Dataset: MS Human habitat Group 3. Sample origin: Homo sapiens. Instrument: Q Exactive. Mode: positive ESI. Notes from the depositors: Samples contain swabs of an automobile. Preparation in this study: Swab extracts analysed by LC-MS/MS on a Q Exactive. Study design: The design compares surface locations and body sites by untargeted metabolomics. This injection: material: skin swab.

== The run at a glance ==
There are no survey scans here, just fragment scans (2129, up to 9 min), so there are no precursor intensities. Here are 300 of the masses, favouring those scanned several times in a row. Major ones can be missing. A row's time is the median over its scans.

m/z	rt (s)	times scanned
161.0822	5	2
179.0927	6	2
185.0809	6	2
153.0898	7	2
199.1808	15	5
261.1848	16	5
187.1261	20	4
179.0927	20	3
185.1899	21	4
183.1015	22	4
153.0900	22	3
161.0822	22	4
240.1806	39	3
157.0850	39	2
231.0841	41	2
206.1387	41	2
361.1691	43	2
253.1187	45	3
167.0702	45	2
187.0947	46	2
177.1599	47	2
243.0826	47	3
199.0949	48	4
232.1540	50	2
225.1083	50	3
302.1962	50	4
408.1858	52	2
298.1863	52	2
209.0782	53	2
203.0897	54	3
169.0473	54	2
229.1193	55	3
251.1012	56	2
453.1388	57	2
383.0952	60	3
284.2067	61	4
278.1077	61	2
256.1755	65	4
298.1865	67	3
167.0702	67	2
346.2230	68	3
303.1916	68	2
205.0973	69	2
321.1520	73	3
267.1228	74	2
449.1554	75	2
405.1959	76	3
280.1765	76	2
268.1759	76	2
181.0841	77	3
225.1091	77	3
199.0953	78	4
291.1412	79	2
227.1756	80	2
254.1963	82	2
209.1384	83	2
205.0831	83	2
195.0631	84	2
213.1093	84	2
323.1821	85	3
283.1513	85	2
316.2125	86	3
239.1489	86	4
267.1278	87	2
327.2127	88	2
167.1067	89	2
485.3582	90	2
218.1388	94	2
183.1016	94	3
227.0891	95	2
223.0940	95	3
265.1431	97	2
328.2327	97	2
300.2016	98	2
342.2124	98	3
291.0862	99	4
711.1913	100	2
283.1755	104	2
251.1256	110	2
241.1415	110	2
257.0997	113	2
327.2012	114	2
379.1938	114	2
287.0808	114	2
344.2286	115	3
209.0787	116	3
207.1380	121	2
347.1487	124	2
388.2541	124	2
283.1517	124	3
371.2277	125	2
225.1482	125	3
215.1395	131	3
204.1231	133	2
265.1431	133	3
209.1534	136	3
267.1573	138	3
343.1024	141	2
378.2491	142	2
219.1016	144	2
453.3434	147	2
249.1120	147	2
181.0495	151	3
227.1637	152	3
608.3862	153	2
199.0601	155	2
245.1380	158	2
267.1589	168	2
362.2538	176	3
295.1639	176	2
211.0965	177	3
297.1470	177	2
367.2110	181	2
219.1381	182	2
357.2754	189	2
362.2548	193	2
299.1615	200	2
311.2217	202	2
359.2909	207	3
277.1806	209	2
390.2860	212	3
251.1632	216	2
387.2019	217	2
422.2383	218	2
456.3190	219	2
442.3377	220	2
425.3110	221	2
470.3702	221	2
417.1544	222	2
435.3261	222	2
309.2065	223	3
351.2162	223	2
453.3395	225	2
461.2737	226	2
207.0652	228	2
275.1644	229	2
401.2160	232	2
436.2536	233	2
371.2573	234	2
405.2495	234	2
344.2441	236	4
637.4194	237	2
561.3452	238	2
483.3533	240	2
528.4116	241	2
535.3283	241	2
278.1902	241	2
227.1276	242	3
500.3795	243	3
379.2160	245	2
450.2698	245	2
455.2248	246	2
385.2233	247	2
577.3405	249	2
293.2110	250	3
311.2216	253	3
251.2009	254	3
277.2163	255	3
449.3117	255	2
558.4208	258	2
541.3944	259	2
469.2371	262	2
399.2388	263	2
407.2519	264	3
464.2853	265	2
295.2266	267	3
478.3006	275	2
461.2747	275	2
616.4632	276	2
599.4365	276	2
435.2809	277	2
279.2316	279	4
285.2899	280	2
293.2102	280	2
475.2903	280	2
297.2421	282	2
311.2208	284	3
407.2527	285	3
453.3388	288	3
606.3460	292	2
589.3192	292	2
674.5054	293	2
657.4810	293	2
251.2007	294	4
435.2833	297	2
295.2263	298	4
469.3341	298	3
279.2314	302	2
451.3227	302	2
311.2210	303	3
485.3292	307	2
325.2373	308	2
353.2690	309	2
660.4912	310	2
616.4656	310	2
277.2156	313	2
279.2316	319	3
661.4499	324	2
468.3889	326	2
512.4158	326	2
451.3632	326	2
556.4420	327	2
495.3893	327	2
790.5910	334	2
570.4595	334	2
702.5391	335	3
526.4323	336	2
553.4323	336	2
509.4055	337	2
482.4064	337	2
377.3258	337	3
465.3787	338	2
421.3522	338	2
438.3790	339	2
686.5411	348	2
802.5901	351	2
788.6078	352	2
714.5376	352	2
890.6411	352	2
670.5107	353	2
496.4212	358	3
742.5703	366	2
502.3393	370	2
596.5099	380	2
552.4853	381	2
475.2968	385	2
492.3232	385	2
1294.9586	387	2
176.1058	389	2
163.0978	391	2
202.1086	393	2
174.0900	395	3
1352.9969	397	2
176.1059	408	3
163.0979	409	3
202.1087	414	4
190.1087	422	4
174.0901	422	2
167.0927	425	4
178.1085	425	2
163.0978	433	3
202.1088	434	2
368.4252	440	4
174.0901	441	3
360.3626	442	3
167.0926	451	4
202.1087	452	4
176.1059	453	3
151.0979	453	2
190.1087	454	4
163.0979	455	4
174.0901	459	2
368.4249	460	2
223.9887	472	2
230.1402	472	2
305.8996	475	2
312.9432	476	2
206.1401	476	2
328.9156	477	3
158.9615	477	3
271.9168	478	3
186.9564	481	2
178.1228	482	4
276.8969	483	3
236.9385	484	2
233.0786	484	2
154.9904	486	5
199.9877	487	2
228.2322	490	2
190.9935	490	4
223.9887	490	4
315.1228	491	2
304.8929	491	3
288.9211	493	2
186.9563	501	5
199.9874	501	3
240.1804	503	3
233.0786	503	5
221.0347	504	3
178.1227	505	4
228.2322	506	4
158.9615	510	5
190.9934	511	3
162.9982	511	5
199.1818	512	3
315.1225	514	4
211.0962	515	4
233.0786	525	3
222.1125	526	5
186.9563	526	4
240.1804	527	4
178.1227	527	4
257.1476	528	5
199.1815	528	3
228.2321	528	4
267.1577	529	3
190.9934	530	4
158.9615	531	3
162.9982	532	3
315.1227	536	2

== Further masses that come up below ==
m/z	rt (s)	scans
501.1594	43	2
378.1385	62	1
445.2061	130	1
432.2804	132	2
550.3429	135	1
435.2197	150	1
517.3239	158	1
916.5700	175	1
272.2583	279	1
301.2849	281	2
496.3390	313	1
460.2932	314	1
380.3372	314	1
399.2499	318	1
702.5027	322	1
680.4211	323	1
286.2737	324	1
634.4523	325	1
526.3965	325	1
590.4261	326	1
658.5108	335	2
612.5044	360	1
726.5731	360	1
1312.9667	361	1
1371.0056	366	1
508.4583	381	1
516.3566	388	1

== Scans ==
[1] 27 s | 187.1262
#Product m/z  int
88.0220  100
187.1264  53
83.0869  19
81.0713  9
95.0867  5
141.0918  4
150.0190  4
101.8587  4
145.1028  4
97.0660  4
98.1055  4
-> Tentatively 3-cyclohexyl-1,1-dimethylthiourea, CN(C)C(=S)NC1CCCCC1 (C9H18N2S, [M+H]+).
Possible structures for C9H18N2S [M+H]+ (probability): 3-cyclohexyl-1,1-dimethylthiourea, CN(C)C(=S)NC1CCCCC1 (0.65); other (0.35)
Fragment ions: 187.1264 = C9H19N2S+ (precursor); 95.0867 = C7H11+ (loss of C2H8N2S); 88.0220 = C3H6NS+ (loss of C6H13N)

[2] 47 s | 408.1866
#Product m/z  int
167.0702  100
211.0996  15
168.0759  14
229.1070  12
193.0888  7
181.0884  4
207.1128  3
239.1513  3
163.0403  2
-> Tentatively COc1cc(CC(O)CO)cc(OC)c1OC1OC(CO)C(O)C(O)C1O or a related isomer (C17H26O10, [M+NH4]+).
Fragment ions: 229.1070 = C11H17O5+; 211.0996 = C14H13NO+•; 167.0702 = C9H11O3+

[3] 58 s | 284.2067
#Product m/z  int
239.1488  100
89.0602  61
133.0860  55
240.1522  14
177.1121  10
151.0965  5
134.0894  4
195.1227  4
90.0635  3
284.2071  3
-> Tentatively 3,6,9,12,15-Pentaoxaheptadecan-1-ol, CCOCCOCCOCCOCCOCCO (C12H26O6, [M+NH4]+). Likely class: Organooxygen compounds.
Possible structures for C12H26O6 [M+NH4]+ (probability): 3,6,9,12,15-Pentaoxaheptadecan-1-ol, CCOCCOCCOCCOCCOCCO (0.55); other (0.45)
Fragment ions: 284.2071 = C12H30NO6+ (precursor); 239.1488 = C10H23O6+ (loss of C2H7N); 195.1227 = C8H19O5+ (loss of C4H11NO); 151.0965 = C6H15O4+; 89.0602 = C4H9O2+

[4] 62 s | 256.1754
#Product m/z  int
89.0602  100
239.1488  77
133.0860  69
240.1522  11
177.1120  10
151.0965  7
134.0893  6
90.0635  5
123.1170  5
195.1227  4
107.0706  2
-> [M+NH4]+ of C10H22O6: pentaethylene glycol, OCCOCCOCCOCCOCCO. Likely class: Organooxygen compounds.
Possible structures for C10H22O6 [M+NH4]+ (probability): pentaethylene glycol, OCCOCCOCCOCCOCCO (0.91); other (0.09)
Fragment ions: 239.1488 = C10H23O6+ (loss of NH3); 195.1227 = C8H19O5+ (loss of C2H7NO); 177.1120 = C8H17O4+; 151.0965 = C6H15O4+; 123.1170 = C9H15+; 89.0602 = C4H9O2+

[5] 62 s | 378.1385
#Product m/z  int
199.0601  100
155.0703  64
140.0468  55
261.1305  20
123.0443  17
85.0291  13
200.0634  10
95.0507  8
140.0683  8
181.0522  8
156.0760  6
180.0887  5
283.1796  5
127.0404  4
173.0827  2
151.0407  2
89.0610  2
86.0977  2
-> Glucosyringic acid, COc1cc(C(=O)O)cc(OC)c1OC1OC(CO)C(O)C(O)C1O or a close isomer (C15H20O10, [M+NH4]+). Likely class: Tannins.
Possible structures for C15H20O10 [M+NH4]+ (probability): Glucosyringic acid, COc1cc(C(=O)O)cc(OC)c1OC1OC(CO)C(O)C(O)C1O (0.40); Benzoic acid + 1O, 2MeO, O-Hex, COc1cc(C(=O)OC2OC(CO)C(O)C(O)C2O)cc(OC)c1O (0.12); other (0.48)
Fragment ions: 199.0601 = C9H11O5+; 155.0703 = C8H11O3+; 140.0468 = C7H8O3+•; 123.0443 = C7H7O2+; 85.0291 = C4H5O2+

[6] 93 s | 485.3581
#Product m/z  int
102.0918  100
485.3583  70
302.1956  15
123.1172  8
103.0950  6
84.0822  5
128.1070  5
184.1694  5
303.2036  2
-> Likely CC1(C)CC(OC(=O)CCC(=O)OC2CC(C)(C)N(CCO)C(C)(C)C2)CC(C)(C)N1CCO (C26H48N2O6, [M+H]+). Likely class: Piperidines.
Possible structures for C26H48N2O6 [M+H]+ (probability): CC1(C)CC(OC(=O)CCC(=O)OC2CC(C)(C)N(CCO)C(C)(C)C2)CC(C)(C)N1CCO (0.72); CCON1C(C)(C)CC(OC(=O)CCC(=O)OC2CC(C)(C)N(OCC)C(C)(C)C2)CC1(C)C (0.04); other (0.24)
Fragment ions: 485.3583 = C26H49N2O6+ (precursor); 302.1956 = C15H28NO5+; 184.1694 = C11H22NO+; 128.1070 = C7H14NO+; 123.1172 = C9H15+; 102.0918 = C5H12NO+

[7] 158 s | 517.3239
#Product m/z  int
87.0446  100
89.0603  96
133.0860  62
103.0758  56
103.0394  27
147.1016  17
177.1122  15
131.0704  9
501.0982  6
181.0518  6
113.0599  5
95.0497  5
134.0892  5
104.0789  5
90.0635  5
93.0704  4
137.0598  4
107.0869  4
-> Tentatively COCCOCCOCCOCCOCCOCCOCCOCCOCCOCCOCCO (C23H48O12, [M+H]+). Likely class: Organooxygen compounds.
Possible structures for C23H48O12 [M+H]+ (probability): COCCOCCOCCOCCOCCOCCOCCOCCOCCOCCOCCO (0.66); other (0.34)
Fragment ions: 177.1122 = C8H17O4+; 147.1016 = C7H15O3+; 137.0598 = C8H9O2+; 131.0704 = C6H11O3+; 113.0599 = C6H9O2+; 103.0758 = C5H11O2+; 103.0394 = C4H7O3+; 95.0497 = C6H7O+; 93.0704 = C7H9+; 89.0603 = C4H9O2+; 87.0446 = C4H7O2+

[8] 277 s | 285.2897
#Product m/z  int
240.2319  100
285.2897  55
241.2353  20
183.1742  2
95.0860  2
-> [M+H]+ of C17H36N2O; probably N-[3-(Dimethylamino)propyl]dodecanamide, CCCCCCCCCCCC(=O)NCCCN(C)C or a near isomer. Likely class: Fatty Acyls.
Fragment ions: 285.2897 = C17H37N2O+ (precursor); 240.2319 = C15H30NO+ (loss of C2H7N)

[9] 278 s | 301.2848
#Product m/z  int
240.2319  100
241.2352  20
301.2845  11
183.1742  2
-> [M+H]+ of C17H36N2O2; probably lauramidopropyl dimethylamine oxide, CCCCCCCCCCCC(=O)NCCC[N+](C)(C)[O-] or a near isomer. Likely class: Fatty Acyls.
Fragment ions: 301.2845 = C17H37N2O2+ (precursor); 240.2319 = C15H30NO+ (loss of C2H7NO)

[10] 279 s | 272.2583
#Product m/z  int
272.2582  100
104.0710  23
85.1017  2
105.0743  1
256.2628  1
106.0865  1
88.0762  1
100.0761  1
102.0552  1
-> [M+H]+ of C16H33NO2; probably 2-(Dodecyldimethylammonio)acetate, CCCCCCCCCCCC[N+](C)(C)CC(=O)[O-] or a near isomer. Likely class: Carboxylic acids and derivatives.
Fragment ions: 272.2582 = C16H34NO2+ (precursor); 106.0865 = C4H12NO2+; 104.0710 = C4H10NO2+; 88.0762 = C4H10NO+; 85.1017 = C6H13+

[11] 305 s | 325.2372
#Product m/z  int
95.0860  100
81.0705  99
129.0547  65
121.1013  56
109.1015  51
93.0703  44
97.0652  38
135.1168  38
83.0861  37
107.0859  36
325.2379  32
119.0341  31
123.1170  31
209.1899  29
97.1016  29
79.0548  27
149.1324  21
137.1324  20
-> A weak lead: MG 16:3, C19H32O4, [M+H]+.
Fragment ions: 325.2379 = C19H33O4+ (precursor); 209.1899 = C14H25O+; 149.1324 = C11H17+; 137.1324 = C10H17+; 135.1168 = C10H15+; 129.0547 = C6H9O3+; 123.1170 = C9H15+; 121.1013 = C9H13+; 119.0341 = C4H7O4+; 109.1015 = C8H13+; 107.0859 = C8H11+; 97.1016 = C7H13+; 97.0652 = C6H9O+; 95.0860 = C7H11+; 93.0703 = C7H9+; 83.0861 = C6H11+; 81.0705 = C6H9+; 79.0548 = C6H7+

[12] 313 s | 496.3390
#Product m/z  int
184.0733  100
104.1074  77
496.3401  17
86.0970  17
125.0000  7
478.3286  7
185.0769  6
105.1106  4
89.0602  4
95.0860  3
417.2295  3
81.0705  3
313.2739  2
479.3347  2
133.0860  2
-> Fragments are those of a lysophosphatidylcholine. Mass fits LPC 16:0, C24H50NO7P, as [M+H]+. Branching and the place of the chain on the backbone are not determined.
Fragment ions: 496.3401 = C24H51NO7P+ (precursor); 478.3286 = C24H49NO6P+ (loss of H2O); 184.0733 = C5H15NO4P+; 125.0000 = C2H6O4P+; 104.1074 = C5H14NO+; 86.0970 = C5H12N+

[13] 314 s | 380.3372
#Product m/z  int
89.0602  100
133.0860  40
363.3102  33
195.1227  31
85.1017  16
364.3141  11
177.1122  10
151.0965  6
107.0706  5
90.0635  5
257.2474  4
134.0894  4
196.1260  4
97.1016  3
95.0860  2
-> [M+NH4]+ of C20H42O5; probably 3,6,9,12-Tetraoxatetracosan-1-ol, CCCCCCCCCCCCOCCOCCOCCOCCO or a near isomer. Likely class: Organooxygen compounds.
Fragment ions: 363.3102 = C20H43O5+ (loss of NH3); 195.1227 = C8H19O5+; 151.0965 = C6H15O4+; 107.0706 = C4H11O3+; 85.1017 = C6H13+

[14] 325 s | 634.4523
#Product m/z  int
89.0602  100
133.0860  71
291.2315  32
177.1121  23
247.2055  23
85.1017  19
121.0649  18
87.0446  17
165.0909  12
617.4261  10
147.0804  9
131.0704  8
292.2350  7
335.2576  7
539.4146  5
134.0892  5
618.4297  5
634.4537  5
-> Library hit: Nonoxynol-9; C33H60O10; [M+NH4]+; CCCCCCCCCc1ccc(OCCOCCOCCOCCOCCOCCOCCOCCOCCO)cc1. No standard was run, so an isomer is possible. (Benzenoids / Phenol ethers).
Fragment ions: 634.4537 = C33H64NO10+ (precursor); 617.4261 = C33H61O10+ (loss of NH3); 335.2576 = C21H35O3+; 291.2315 = C19H31O2+; 247.2055 = C17H27O+; 177.1121 = C8H17O4+; 165.0909 = C10H13O2+; 147.0804 = C10H11O+; 131.0704 = C6H11O3+; 121.0649 = C8H9O+; 89.0602 = C4H9O2+; 87.0446 = C4H7O2+; 85.1017 = C6H13+

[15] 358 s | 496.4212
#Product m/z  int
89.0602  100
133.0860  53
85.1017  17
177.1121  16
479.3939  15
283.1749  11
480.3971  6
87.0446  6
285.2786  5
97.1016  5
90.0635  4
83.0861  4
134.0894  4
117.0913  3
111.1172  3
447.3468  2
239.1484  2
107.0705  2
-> Tentatively 3,6,9,12,15,18-Hexaoxadotriacontan-1-ol, CCCCCCCCCCCCCCOCCOCCOCCOCCOCCOCCO or a related isomer (C26H54O7, [M+NH4]+). Likely class: Organooxygen compounds.
Fragment ions: 479.3939 = C26H55O7+ (loss of NH3); 283.1749 = C12H27O7+; 97.1016 = C7H13+; 87.0446 = C4H7O2+; 85.1017 = C6H13+; 83.0861 = C6H11+

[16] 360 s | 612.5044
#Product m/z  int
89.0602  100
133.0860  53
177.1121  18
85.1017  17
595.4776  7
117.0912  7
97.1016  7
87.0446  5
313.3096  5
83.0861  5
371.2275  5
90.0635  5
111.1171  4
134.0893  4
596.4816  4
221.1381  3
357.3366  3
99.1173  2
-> Tentatively CCCCCCCCCCCCCCCCOCCOCCOCCOCCOCCOCCOCCOCCO or a related isomer (C32H66O9, [M+NH4]+). Likely class: Organooxygen compounds.
Fragment ions: 595.4776 = C32H67O9+ (loss of NH3); 371.2275 = C16H35O9+; 313.3096 = C20H41O2+; 117.0912 = C6H13O2+; 97.1016 = C7H13+; 87.0446 = C4H7O2+; 85.1017 = C6H13+; 83.0861 = C6H11+

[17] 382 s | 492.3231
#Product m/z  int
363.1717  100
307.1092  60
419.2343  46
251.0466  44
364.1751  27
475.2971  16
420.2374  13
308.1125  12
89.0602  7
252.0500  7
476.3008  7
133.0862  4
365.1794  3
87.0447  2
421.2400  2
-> Tentatively bis(2,4-ditert-butylphenyl) hydrogen phosphate, CC(C)(C)c1ccc(OP(=O)(O)Oc2ccc(C(C)(C)C)cc2C(C)(C)C)c(C(C)(C)C)c1 (C28H43O4P, [M+NH4]+). Likely class: Organic phosphoric acids and derivatives.
Possible structures for C28H43O4P [M+NH4]+ (probability): bis(2,4-ditert-butylphenyl) hydrogen phosphate, CC(C)(C)c1ccc(OP(=O)(O)Oc2ccc(C(C)(C)C)cc2C(C)(C)C)c(C(C)(C)C)c1 (0.63); bis(2,6-ditert-butylphenyl) hydrogen phosphate, CC(C)(C)c1cccc(C(C)(C)C)c1OP(=O)(O)Oc1c(C(C)(C)C)cccc1C(C)(C)C (0.04); bis(3,5-ditert-butylphenyl) hydrogen phosphate, CC(C)(C)c1cc(OP(=O)(O)Oc2cc(C(C)(C)C)cc(C(C)(C)C)c2)cc(C(C)(C)C)c1 (0.03); other (0.30)
Fragment ions: 475.2971 = C28H44O4P+ (loss of NH3); 419.2343 = C24H36O4P+ (loss of C4H11N); 363.1717 = C20H28O4P+; 307.1092 = C16H20O4P+; 251.0466 = C12H12O4P+

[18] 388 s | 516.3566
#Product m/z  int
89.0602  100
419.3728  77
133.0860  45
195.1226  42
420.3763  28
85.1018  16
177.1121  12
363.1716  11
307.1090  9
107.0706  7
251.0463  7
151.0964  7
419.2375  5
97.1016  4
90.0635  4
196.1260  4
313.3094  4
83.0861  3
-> Tentatively CCCCCCCCCCCCCCCCOCCOCCOCCOCCOS(=O)(=O)O or a related isomer (C24H50O8S, [M+NH4]+). Likely class: Organic sulfuric acids and derivatives.
Fragment ions: 419.3728 = C24H51O5+ (loss of H3NO3S); 195.1226 = C8H19O5+; 177.1121 = C8H17O4+; 151.0964 = C6H15O4+; 107.0706 = C4H11O3+; 97.1016 = C7H13+; 89.0602 = C4H9O2+; 85.1018 = C6H13+

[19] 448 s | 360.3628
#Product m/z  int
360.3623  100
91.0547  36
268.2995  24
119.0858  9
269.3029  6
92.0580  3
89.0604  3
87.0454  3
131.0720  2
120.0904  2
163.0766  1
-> Cetalkonium, CCCCCCCCCCCCCCCC[N+](C)(C)Cc1ccccc1 or a close isomer (C25H46N, [M]+). Likely class: Benzene and substituted derivatives.
Fragment ions: 360.3623 = C25H46N+ (precursor); 268.2995 = C18H38N+ (loss of C7H8); 119.0858 = C9H11+; 91.0547 = C7H7+

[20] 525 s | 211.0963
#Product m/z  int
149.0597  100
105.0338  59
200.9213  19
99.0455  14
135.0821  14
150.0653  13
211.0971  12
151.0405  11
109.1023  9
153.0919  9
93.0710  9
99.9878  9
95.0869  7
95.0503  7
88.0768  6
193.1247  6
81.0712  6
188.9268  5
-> Likely 2-(2-Hydroxyethoxy)ethyl benzoate, O=C(OCCOCCO)c1ccccc1 (C11H14O4, [M+H]+). Likely class: Benzene and substituted derivatives.
Possible structures for C11H14O4 [M+H]+ (probability): 2-(2-Hydroxyethoxy)ethyl benzoate, O=C(OCCOCCO)c1ccccc1 (0.74); other (0.26)
Fragment ions: 211.0971 = C11H15O4+ (precursor); 153.0919 = C9H13O2+ (loss of C2H2O2); 149.0597 = C9H9O2+ (loss of C2H6O2); 109.1023 = C8H13+; 105.0338 = C7H5O+ benzoyl; 95.0503 = C6H7O+; 93.0710 = C7H9+

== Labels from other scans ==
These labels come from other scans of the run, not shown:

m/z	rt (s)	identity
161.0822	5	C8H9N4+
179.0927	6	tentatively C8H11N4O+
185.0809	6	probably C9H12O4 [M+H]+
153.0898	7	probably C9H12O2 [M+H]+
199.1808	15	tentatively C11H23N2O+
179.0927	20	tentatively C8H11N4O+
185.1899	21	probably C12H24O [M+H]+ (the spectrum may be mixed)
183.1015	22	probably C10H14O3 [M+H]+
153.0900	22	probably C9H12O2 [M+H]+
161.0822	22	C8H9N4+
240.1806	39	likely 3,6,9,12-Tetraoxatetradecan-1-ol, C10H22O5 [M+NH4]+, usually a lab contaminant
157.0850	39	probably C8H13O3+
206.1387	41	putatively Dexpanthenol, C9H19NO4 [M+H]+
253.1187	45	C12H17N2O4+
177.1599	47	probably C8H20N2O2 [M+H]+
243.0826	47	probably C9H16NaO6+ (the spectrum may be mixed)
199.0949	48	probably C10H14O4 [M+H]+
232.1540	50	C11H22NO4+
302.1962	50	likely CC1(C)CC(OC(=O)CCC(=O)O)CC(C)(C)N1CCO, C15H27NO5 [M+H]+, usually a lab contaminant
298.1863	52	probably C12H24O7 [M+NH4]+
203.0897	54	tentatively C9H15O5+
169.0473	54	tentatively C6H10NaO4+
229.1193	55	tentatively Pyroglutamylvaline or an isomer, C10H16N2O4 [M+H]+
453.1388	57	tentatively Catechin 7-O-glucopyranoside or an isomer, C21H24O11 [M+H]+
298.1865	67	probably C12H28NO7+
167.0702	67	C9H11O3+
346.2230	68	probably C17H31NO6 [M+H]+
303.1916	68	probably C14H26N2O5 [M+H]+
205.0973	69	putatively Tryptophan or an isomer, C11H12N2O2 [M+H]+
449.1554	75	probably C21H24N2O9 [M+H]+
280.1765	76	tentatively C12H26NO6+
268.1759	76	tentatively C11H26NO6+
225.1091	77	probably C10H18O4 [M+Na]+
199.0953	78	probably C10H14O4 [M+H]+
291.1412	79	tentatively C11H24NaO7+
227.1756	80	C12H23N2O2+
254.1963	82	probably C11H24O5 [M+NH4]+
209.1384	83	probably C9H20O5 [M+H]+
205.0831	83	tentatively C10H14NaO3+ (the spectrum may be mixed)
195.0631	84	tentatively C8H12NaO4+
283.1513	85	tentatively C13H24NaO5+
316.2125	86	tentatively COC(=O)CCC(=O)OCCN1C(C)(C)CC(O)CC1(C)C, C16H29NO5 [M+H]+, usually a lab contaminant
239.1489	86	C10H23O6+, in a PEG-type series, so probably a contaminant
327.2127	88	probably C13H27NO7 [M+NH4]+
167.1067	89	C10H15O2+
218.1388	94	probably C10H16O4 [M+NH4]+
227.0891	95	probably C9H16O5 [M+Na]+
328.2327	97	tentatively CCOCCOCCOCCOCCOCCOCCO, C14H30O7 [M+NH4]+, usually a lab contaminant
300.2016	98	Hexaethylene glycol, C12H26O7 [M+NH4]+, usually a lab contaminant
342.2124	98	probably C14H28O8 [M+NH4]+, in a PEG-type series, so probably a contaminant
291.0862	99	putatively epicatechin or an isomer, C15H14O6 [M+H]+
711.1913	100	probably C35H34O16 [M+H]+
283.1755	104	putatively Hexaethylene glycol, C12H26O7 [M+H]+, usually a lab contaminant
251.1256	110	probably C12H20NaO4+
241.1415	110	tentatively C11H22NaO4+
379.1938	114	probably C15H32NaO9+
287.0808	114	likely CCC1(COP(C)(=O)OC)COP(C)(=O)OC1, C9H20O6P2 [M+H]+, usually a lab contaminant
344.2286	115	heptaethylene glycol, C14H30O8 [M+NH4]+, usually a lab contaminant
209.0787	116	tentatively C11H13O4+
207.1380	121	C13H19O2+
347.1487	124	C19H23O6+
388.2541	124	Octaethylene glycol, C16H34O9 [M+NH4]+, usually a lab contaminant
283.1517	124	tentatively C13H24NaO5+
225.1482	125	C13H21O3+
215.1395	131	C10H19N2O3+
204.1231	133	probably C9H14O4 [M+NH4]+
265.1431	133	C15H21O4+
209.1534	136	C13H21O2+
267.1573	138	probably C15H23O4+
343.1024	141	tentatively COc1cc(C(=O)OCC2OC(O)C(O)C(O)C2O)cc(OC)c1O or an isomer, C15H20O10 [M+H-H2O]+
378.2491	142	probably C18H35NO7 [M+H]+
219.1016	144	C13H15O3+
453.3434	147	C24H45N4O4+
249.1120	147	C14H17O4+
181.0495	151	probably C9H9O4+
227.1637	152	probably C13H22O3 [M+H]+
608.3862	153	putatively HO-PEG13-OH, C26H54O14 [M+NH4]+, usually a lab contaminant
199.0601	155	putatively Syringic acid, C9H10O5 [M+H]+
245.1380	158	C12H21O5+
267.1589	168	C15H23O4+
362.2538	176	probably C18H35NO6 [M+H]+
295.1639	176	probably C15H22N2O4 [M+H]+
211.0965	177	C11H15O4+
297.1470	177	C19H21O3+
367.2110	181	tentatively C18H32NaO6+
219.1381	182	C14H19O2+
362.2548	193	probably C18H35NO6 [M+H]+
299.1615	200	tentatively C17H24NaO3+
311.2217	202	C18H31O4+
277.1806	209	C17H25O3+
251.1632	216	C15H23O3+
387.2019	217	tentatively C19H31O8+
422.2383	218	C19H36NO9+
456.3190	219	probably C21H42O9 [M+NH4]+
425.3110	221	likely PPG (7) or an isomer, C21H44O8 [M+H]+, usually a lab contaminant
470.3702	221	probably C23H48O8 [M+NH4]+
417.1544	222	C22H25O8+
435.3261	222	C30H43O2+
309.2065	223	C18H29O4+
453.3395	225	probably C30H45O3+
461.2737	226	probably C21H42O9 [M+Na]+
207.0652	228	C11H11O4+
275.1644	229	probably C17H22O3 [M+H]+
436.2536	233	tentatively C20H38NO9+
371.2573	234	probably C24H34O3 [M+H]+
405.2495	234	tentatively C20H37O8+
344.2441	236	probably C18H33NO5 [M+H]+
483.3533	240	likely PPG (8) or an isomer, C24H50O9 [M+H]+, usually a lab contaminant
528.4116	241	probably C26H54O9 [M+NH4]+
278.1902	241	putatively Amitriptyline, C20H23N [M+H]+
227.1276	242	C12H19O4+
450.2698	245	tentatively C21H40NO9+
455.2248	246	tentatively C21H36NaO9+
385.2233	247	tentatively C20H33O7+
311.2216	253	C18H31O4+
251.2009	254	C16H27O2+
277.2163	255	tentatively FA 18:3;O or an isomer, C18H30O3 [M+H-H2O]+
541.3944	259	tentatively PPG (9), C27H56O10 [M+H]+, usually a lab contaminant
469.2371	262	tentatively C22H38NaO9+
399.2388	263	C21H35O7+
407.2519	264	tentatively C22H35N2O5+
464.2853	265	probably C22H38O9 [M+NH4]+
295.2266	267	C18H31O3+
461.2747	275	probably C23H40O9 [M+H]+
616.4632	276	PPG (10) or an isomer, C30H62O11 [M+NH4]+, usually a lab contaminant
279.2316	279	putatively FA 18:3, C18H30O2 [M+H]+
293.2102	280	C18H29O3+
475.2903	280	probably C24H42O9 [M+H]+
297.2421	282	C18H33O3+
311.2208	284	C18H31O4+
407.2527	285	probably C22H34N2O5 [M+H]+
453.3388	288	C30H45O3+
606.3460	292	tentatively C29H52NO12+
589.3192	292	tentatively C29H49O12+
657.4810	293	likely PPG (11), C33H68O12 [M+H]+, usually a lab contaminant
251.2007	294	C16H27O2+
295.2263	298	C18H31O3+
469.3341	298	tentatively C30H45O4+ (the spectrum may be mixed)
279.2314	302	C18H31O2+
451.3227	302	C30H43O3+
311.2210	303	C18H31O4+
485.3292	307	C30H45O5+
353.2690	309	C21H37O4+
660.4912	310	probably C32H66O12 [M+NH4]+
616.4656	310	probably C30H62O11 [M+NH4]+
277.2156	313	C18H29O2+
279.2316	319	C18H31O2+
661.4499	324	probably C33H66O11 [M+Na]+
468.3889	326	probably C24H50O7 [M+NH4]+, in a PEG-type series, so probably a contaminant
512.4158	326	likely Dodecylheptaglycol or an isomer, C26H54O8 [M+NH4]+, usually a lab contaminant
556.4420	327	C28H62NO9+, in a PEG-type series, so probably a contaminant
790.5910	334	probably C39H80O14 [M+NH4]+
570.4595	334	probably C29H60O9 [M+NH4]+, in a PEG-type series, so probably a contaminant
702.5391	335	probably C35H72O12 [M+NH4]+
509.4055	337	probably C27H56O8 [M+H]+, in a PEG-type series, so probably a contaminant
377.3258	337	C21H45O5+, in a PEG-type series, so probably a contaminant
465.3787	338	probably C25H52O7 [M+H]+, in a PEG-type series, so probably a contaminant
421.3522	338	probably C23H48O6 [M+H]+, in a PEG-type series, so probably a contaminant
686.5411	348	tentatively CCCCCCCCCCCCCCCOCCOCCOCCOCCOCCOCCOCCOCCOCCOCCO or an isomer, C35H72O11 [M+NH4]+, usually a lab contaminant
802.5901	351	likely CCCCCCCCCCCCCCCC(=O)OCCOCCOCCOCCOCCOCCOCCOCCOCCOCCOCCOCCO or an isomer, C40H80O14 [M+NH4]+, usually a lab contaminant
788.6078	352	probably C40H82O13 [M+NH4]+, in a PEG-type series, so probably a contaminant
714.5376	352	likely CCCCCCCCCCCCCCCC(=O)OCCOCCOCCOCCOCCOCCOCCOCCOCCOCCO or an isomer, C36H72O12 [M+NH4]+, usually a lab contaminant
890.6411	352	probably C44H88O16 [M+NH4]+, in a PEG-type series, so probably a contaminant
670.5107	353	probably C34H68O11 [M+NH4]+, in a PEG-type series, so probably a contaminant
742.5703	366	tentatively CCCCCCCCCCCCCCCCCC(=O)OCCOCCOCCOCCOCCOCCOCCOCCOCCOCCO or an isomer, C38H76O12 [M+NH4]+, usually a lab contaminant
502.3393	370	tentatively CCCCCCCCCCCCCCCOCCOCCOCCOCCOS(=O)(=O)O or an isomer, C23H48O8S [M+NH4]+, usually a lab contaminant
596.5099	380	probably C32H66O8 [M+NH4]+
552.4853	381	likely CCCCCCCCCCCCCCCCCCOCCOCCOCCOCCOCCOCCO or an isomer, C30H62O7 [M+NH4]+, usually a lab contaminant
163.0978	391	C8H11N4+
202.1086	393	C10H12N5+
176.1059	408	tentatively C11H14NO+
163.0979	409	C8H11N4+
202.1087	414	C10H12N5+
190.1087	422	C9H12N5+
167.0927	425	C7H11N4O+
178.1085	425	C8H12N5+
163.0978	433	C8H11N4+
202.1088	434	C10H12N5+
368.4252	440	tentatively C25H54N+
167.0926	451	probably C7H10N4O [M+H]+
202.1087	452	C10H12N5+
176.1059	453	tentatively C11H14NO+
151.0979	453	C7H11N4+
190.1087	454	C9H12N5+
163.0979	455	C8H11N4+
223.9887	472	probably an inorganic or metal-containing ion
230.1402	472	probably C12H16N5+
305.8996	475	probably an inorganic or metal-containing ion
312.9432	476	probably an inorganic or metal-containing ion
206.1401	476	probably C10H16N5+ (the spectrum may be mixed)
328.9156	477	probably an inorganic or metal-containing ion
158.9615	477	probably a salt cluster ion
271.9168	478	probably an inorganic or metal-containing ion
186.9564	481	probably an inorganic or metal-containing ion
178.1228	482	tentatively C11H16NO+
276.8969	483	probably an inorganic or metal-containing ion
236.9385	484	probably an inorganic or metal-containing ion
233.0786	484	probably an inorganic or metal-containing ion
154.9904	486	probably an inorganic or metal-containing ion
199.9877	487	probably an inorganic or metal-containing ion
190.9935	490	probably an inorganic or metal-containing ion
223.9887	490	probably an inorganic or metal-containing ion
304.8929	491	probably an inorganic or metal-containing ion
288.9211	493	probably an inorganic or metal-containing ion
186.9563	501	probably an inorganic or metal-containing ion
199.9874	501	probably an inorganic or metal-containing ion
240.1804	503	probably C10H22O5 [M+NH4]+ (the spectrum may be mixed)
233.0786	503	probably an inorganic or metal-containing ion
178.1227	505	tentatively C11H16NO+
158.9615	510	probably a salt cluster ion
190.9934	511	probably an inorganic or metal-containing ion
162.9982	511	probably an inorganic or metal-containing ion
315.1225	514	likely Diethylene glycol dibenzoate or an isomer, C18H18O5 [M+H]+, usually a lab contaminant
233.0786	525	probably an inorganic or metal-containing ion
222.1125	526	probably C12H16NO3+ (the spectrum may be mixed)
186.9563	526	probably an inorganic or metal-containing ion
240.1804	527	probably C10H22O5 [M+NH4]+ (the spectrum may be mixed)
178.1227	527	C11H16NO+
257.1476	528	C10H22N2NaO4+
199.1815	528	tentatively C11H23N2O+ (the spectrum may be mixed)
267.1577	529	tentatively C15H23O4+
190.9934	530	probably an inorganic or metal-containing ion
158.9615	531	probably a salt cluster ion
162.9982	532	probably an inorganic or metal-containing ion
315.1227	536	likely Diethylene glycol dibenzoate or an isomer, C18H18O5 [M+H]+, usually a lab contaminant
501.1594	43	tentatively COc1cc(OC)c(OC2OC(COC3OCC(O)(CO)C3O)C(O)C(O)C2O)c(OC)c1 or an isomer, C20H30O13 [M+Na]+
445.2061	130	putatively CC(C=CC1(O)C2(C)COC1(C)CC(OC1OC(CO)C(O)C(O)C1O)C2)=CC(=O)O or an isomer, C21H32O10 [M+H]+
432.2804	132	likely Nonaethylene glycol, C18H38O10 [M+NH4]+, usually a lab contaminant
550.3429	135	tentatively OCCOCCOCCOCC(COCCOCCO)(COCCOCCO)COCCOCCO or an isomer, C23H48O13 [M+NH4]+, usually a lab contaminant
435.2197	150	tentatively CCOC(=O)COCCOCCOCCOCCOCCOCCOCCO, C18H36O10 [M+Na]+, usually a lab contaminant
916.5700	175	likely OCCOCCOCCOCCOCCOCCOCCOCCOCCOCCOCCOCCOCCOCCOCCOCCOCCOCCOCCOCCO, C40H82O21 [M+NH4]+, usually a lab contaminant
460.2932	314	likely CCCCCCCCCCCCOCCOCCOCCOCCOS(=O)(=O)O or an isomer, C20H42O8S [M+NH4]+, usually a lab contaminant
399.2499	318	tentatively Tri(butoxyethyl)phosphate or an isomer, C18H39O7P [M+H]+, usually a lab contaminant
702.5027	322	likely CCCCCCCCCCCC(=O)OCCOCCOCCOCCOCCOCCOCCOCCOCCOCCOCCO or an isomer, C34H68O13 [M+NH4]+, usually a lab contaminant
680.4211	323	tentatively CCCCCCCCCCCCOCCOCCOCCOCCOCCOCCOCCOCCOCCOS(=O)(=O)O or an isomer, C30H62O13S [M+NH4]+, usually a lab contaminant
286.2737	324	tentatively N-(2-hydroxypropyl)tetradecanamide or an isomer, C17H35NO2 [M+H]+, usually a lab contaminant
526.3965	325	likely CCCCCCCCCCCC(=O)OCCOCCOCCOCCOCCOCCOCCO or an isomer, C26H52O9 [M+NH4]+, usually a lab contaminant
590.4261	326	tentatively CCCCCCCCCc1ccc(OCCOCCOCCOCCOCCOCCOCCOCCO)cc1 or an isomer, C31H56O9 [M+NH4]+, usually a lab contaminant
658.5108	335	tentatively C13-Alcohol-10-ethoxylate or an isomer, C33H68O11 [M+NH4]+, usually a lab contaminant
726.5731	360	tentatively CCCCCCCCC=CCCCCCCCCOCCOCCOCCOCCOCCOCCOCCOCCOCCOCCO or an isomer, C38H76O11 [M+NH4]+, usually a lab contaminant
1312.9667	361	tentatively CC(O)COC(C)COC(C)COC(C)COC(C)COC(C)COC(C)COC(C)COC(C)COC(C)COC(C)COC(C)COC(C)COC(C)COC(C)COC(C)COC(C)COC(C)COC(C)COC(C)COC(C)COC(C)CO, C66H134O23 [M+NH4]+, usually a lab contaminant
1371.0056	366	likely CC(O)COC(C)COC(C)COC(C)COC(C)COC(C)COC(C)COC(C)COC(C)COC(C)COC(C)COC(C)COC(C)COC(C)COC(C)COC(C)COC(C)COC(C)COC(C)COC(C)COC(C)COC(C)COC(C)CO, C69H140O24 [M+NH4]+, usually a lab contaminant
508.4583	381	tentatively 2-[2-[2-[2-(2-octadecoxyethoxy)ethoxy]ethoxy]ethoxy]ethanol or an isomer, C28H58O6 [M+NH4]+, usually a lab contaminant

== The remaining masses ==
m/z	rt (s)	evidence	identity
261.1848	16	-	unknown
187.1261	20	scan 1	tentatively 3-cyclohexyl-1,1-dimethylthiourea, C9H18N2S [M+H]+
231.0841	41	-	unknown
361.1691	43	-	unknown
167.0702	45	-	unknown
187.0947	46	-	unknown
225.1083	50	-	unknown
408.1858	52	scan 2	tentatively COc1cc(CC(O)CO)cc(OC)c1OC1OC(CO)C(O)C(O)C1O or an isomer, C17H26O10 [M+NH4]+
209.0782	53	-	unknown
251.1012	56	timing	probably [M+Na]+ of the molecule that gives 229.1193 (tentatively Pyroglutamylvaline or an isomer)
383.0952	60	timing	probably [M+Na]+ of the molecule that gives 378.1385 (Glucosyringic acid or an isomer)
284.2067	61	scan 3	tentatively 3,6,9,12,15-Pentaoxaheptadecan-1-ol, C12H26O6 [M+NH4]+, usually a lab contaminant
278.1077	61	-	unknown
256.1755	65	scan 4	pentaethylene glycol, C10H22O6 [M+NH4]+, usually a lab contaminant
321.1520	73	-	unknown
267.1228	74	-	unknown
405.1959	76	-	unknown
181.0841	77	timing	probably [M+H-H2O]+ of the molecule that gives 199.0953 (C10H14O4)
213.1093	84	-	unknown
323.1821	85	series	probably an ethoxylated polymer, one of a series 44.026 Da apart in neutral mass
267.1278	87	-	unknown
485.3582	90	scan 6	likely CC1(C)CC(OC(=O)CCC(=O)OC2CC(C)(C)N(CCO)C(C)(C)C2)CC(C)(C)N1CCO, C26H48N2O6 [M+H]+, usually a lab contaminant
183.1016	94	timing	probably [M+H-H2O]+ of the molecule that gives 218.1388 (C10H16O4)
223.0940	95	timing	probably [M+Na]+ of the molecule that gives 218.1388 (C10H16O4)
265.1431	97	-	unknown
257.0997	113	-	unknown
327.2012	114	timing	probably [M+H]+ of the molecule that gives 344.2286 (heptaethylene glycol), usually a lab contaminant
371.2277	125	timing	probably [M+H]+ of the molecule that gives 388.2541 (Octaethylene glycol), usually a lab contaminant
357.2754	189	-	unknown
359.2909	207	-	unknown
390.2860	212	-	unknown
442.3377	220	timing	probably [M+NH4]+ of the molecule that gives 425.3110 (likely PPG (7) or an isomer), usually a lab contaminant
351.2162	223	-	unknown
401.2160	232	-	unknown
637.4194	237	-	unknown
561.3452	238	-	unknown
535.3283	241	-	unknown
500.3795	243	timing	probably [M+NH4]+ of the molecule that gives 483.3533 (likely PPG (8) or an isomer), usually a lab contaminant
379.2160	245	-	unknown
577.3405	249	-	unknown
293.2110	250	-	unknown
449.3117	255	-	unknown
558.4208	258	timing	probably [M+NH4]+ of the molecule that gives 541.3944 (tentatively PPG (9)), usually a lab contaminant
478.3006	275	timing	probably [M+NH4]+ of the molecule that gives 461.2747 (C23H40O9)
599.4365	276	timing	probably [M+H]+ of the molecule that gives 616.4632 (PPG (10) or an isomer), usually a lab contaminant
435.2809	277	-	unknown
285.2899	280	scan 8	likely N-[3-(Dimethylamino)propyl]dodecanamide or an isomer, C17H36N2O [M+H]+, usually a lab contaminant
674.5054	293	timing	probably [M+NH4]+ of the molecule that gives 657.4810 (likely PPG (11)), usually a lab contaminant
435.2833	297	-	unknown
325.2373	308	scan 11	tentatively MG 16:3, C19H32O4 [M+H]+
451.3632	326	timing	probably [M+H]+ of the molecule that gives 468.3889 (C24H50O7), in a PEG-type series, so probably a contaminant
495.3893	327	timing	probably [M+H]+ of the molecule that gives 512.4158 (likely Dodecylheptaglycol or an isomer), usually a lab contaminant
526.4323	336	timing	probably [M+NH4]+ of the molecule that gives 509.4055 (C27H56O8), in a PEG-type series, so probably a contaminant
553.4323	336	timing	probably [M+H]+ of the molecule that gives 570.4595 (C29H60O9), in a PEG-type series, so probably a contaminant
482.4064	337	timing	probably [M+NH4]+ of the molecule that gives 465.3787 (C25H52O7), in a PEG-type series, so probably a contaminant
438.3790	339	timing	probably [M+NH4]+ of the molecule that gives 421.3522 (C23H48O6), in a PEG-type series, so probably a contaminant
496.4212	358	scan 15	tentatively 3,6,9,12,15,18-Hexaoxadotriacontan-1-ol or an isomer, C26H54O7 [M+NH4]+, usually a lab contaminant
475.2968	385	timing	probably [M+H]+ of the molecule that gives 492.3232 (C28H43O4P), usually a lab contaminant
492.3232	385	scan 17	tentatively bis(2,4-ditert-butylphenyl) hydrogen phosphate, C28H43O4P [M+NH4]+, usually a lab contaminant
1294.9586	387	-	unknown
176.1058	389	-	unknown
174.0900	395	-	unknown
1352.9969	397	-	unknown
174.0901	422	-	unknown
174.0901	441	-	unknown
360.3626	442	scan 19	Cetalkonium or an isomer, C25H46N [M]+, usually a lab contaminant
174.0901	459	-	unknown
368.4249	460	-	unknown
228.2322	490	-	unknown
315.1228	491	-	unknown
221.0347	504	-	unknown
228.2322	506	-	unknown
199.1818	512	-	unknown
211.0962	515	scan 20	likely 2-(2-Hydroxyethoxy)ethyl benzoate, C11H14O4 [M+H]+, usually a lab contaminant
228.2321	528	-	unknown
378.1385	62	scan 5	Glucosyringic acid or an isomer, C15H20O10 [M+NH4]+
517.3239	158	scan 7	tentatively COCCOCCOCCOCCOCCOCCOCCOCCOCCOCCOCCO, C23H48O12 [M+H]+, usually a lab contaminant
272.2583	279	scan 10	likely 2-(Dodecyldimethylammonio)acetate or an isomer, C16H33NO2 [M+H]+, usually a lab contaminant
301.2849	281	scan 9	likely lauramidopropyl dimethylamine oxide or an isomer, C17H36N2O2 [M+H]+, usually a lab contaminant
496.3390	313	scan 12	LPC 16:0, C24H50NO7P [M+H]+
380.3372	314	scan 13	likely 3,6,9,12-Tetraoxatetracosan-1-ol or an isomer, C20H42O5 [M+NH4]+, usually a lab contaminant
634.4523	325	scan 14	putatively Nonoxynol-9, C33H60O10 [M+NH4]+, usually a lab contaminant
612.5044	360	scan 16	tentatively CCCCCCCCCCCCCCCCOCCOCCOCCOCCOCCOCCOCCOCCO or an isomer, C32H66O9 [M+NH4]+, usually a lab contaminant
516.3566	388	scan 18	tentatively CCCCCCCCCCCCCCCCOCCOCCOCCOCCOS(=O)(=O)O or an isomer, C24H50O8S [M+NH4]+, usually a lab contaminant

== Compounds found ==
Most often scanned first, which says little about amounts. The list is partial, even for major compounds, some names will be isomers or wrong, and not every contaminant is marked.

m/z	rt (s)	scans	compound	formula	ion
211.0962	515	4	likely 2-(2-Hydroxyethoxy)ethyl benzoate, usually a lab contaminant	C11H14O4	[M+H]+
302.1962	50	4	likely CC1(C)CC(OC(=O)CCC(=O)O)CC(C)(C)N1CCO, usually a lab contaminant	C15H27NO5	[M+H]+
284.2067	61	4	tentatively 3,6,9,12,15-Pentaoxaheptadecan-1-ol, usually a lab contaminant	C12H26O6	[M+NH4]+
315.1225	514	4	likely Diethylene glycol dibenzoate or an isomer, usually a lab contaminant	C18H18O5	[M+H]+
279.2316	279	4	putatively FA 18:3	C18H30O2	[M+H]+
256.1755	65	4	pentaethylene glycol, usually a lab contaminant	C10H22O6	[M+NH4]+
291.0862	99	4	putatively epicatechin or an isomer	C15H14O6	[M+H]+
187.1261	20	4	tentatively 3-cyclohexyl-1,1-dimethylthiourea	C9H18N2S	[M+H]+
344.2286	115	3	heptaethylene glycol, usually a lab contaminant	C14H30O8	[M+NH4]+
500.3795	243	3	likely PPG (8) or an isomer, usually a lab contaminant	C24H50O9	probably [M+NH4]+
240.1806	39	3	likely 3,6,9,12-Tetraoxatetradecan-1-ol, usually a lab contaminant	C10H22O5	[M+NH4]+
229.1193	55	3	tentatively Pyroglutamylvaline or an isomer	C10H16N2O4	[M+H]+
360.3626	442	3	Cetalkonium or an isomer, usually a lab contaminant	C25H46N	[M]+
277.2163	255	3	tentatively FA 18:3;O or an isomer	C18H30O3	[M+H-H2O]+
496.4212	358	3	tentatively 3,6,9,12,15,18-Hexaoxadotriacontan-1-ol or an isomer, usually a lab contaminant	C26H54O7	[M+NH4]+
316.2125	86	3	tentatively COC(=O)CCC(=O)OCCN1C(C)(C)CC(O)CC1(C)C, usually a lab contaminant	C16H29NO5	[M+H]+
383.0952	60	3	Glucosyringic acid or an isomer	C15H20O10	probably [M+Na]+
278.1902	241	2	putatively Amitriptyline	C20H23N	[M+H]+
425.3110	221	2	likely PPG (7) or an isomer, usually a lab contaminant	C21H44O8	[M+H]+
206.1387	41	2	putatively Dexpanthenol	C9H19NO4	[M+H]+
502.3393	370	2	tentatively CCCCCCCCCCCCCCCOCCOCCOCCOCCOS(=O)(=O)O or an isomer, usually a lab contaminant	C23H48O8S	[M+NH4]+
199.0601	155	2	putatively Syringic acid	C9H10O5	[M+H]+
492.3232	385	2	tentatively bis(2,4-ditert-butylphenyl) hydrogen phosphate, usually a lab contaminant	C28H43O4P	[M+NH4]+
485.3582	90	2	likely CC1(C)CC(OC(=O)CCC(=O)OC2CC(C)(C)N(CCO)C(C)(C)C2)CC(C)(C)N1CCO, usually a lab contaminant	C26H48N2O6	[M+H]+
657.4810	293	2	likely PPG (11), usually a lab contaminant	C33H68O12	[M+H]+
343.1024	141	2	tentatively COc1cc(C(=O)OCC2OC(O)C(O)C(O)C2O)cc(OC)c1O or an isomer	C15H20O10	[M+H-H2O]+
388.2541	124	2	Octaethylene glycol, usually a lab contaminant	C16H34O9	[M+NH4]+
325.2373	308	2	tentatively MG 16:3	C19H32O4	[M+H]+
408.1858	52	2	tentatively COc1cc(CC(O)CO)cc(OC)c1OC1OC(CO)C(O)C(O)C1O or an isomer	C17H26O10	[M+NH4]+
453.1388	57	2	tentatively Catechin 7-O-glucopyranoside or an isomer	C21H24O11	[M+H]+
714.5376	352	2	likely CCCCCCCCCCCCCCCC(=O)OCCOCCOCCOCCOCCOCCOCCOCCOCCOCCO or an isomer, usually a lab contaminant	C36H72O12	[M+NH4]+
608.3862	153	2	putatively HO-PEG13-OH, usually a lab contaminant	C26H54O14	[M+NH4]+
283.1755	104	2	putatively Hexaethylene glycol, usually a lab contaminant	C12H26O7	[M+H]+
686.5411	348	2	tentatively CCCCCCCCCCCCCCCOCCOCCOCCOCCOCCOCCOCCOCCOCCOCCO or an isomer, usually a lab contaminant	C35H72O11	[M+NH4]+
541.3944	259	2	tentatively PPG (9), usually a lab contaminant	C27H56O10	[M+H]+
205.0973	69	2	putatively Tryptophan or an isomer	C11H12N2O2	[M+H]+
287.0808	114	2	likely CCC1(COP(C)(=O)OC)COP(C)(=O)OC1, usually a lab contaminant	C9H20O6P2	[M+H]+
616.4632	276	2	PPG (10) or an isomer, usually a lab contaminant	C30H62O11	[M+NH4]+
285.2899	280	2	likely N-[3-(Dimethylamino)propyl]dodecanamide or an isomer, usually a lab contaminant	C17H36N2O	[M+H]+
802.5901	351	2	likely CCCCCCCCCCCCCCCC(=O)OCCOCCOCCOCCOCCOCCOCCOCCOCCOCCOCCOCCO or an isomer, usually a lab contaminant	C40H80O14	[M+NH4]+
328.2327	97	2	tentatively CCOCCOCCOCCOCCOCCOCCO, usually a lab contaminant	C14H30O7	[M+NH4]+
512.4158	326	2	likely Dodecylheptaglycol or an isomer, usually a lab contaminant	C26H54O8	[M+NH4]+
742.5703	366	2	tentatively CCCCCCCCCCCCCCCCCC(=O)OCCOCCOCCOCCOCCOCCOCCOCCOCCOCCO or an isomer, usually a lab contaminant	C38H76O12	[M+NH4]+
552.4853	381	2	likely CCCCCCCCCCCCCCCCCCOCCOCCOCCOCCOCCOCCO or an isomer, usually a lab contaminant	C30H62O7	[M+NH4]+
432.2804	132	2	likely Nonaethylene glycol, usually a lab contaminant	C18H38O10	[M+NH4]+
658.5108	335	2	tentatively C13-Alcohol-10-ethoxylate or an isomer, usually a lab contaminant	C33H68O11	[M+NH4]+
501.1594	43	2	tentatively COc1cc(OC)c(OC2OC(COC3OCC(O)(CO)C3O)C(O)C(O)C2O)c(OC)c1 or an isomer	C20H30O13	[M+Na]+
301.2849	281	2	likely lauramidopropyl dimethylamine oxide or an isomer, usually a lab contaminant	C17H36N2O2	[M+H]+
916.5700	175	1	likely OCCOCCOCCOCCOCCOCCOCCOCCOCCOCCOCCOCCOCCOCCOCCOCCOCCOCCOCCOCCO, usually a lab contaminant	C40H82O21	[M+NH4]+
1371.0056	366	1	likely CC(O)COC(C)COC(C)COC(C)COC(C)COC(C)COC(C)COC(C)COC(C)COC(C)COC(C)COC(C)COC(C)COC(C)COC(C)COC(C)COC(C)COC(C)COC(C)COC(C)COC(C)COC(C)COC(C)CO, usually a lab contaminant	C69H140O24	[M+NH4]+
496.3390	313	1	LPC 16:0	C24H50NO7P	[M+H]+
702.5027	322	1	likely CCCCCCCCCCCC(=O)OCCOCCOCCOCCOCCOCCOCCOCCOCCOCCOCCO or an isomer, usually a lab contaminant	C34H68O13	[M+NH4]+
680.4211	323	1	tentatively CCCCCCCCCCCCOCCOCCOCCOCCOCCOCCOCCOCCOCCOS(=O)(=O)O or an isomer, usually a lab contaminant	C30H62O13S	[M+NH4]+
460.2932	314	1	likely CCCCCCCCCCCCOCCOCCOCCOCCOS(=O)(=O)O or an isomer, usually a lab contaminant	C20H42O8S	[M+NH4]+
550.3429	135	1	tentatively OCCOCCOCCOCC(COCCOCCO)(COCCOCCO)COCCOCCO or an isomer, usually a lab contaminant	C23H48O13	[M+NH4]+
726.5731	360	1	tentatively CCCCCCCCC=CCCCCCCCCOCCOCCOCCOCCOCCOCCOCCOCCOCCOCCO or an isomer, usually a lab contaminant	C38H76O11	[M+NH4]+
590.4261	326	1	tentatively CCCCCCCCCc1ccc(OCCOCCOCCOCCOCCOCCOCCOCCO)cc1 or an isomer, usually a lab contaminant	C31H56O9	[M+NH4]+
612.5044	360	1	tentatively CCCCCCCCCCCCCCCCOCCOCCOCCOCCOCCOCCOCCOCCO or an isomer, usually a lab contaminant	C32H66O9	[M+NH4]+
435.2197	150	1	tentatively CCOC(=O)COCCOCCOCCOCCOCCOCCOCCO, usually a lab contaminant	C18H36O10	[M+Na]+
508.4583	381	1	tentatively 2-[2-[2-[2-(2-octadecoxyethoxy)ethoxy]ethoxy]ethoxy]ethanol or an isomer, usually a lab contaminant	C28H58O6	[M+NH4]+
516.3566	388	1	tentatively CCCCCCCCCCCCCCCCOCCOCCOCCOCCOS(=O)(=O)O or an isomer, usually a lab contaminant	C24H50O8S	[M+NH4]+
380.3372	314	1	likely 3,6,9,12-Tetraoxatetracosan-1-ol or an isomer, usually a lab contaminant	C20H42O5	[M+NH4]+
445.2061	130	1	putatively CC(C=CC1(O)C2(C)COC1(C)CC(OC1OC(CO)C(O)C(O)C1O)C2)=CC(=O)O or an isomer	C21H32O10	[M+H]+
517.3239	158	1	tentatively COCCOCCOCCOCCOCCOCCOCCOCCOCCOCCOCCO, usually a lab contaminant	C23H48O12	[M+H]+
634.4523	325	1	putatively Nonoxynol-9, usually a lab contaminant	C33H60O10	[M+NH4]+
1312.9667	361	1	tentatively CC(O)COC(C)COC(C)COC(C)COC(C)COC(C)COC(C)COC(C)COC(C)COC(C)COC(C)COC(C)COC(C)COC(C)COC(C)COC(C)COC(C)COC(C)COC(C)COC(C)COC(C)COC(C)CO, usually a lab contaminant	C66H134O23	[M+NH4]+
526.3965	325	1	likely CCCCCCCCCCCC(=O)OCCOCCOCCOCCOCCOCCOCCO or an isomer, usually a lab contaminant	C26H52O9	[M+NH4]+
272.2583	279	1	likely 2-(Dodecyldimethylammonio)acetate or an isomer, usually a lab contaminant	C16H33NO2	[M+H]+
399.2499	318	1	tentatively Tri(butoxyethyl)phosphate or an isomer, usually a lab contaminant	C18H39O7P	[M+H]+
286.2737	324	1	tentatively N-(2-hydroxypropyl)tetradecanamide or an isomer, usually a lab contaminant	C17H35NO2	[M+H]+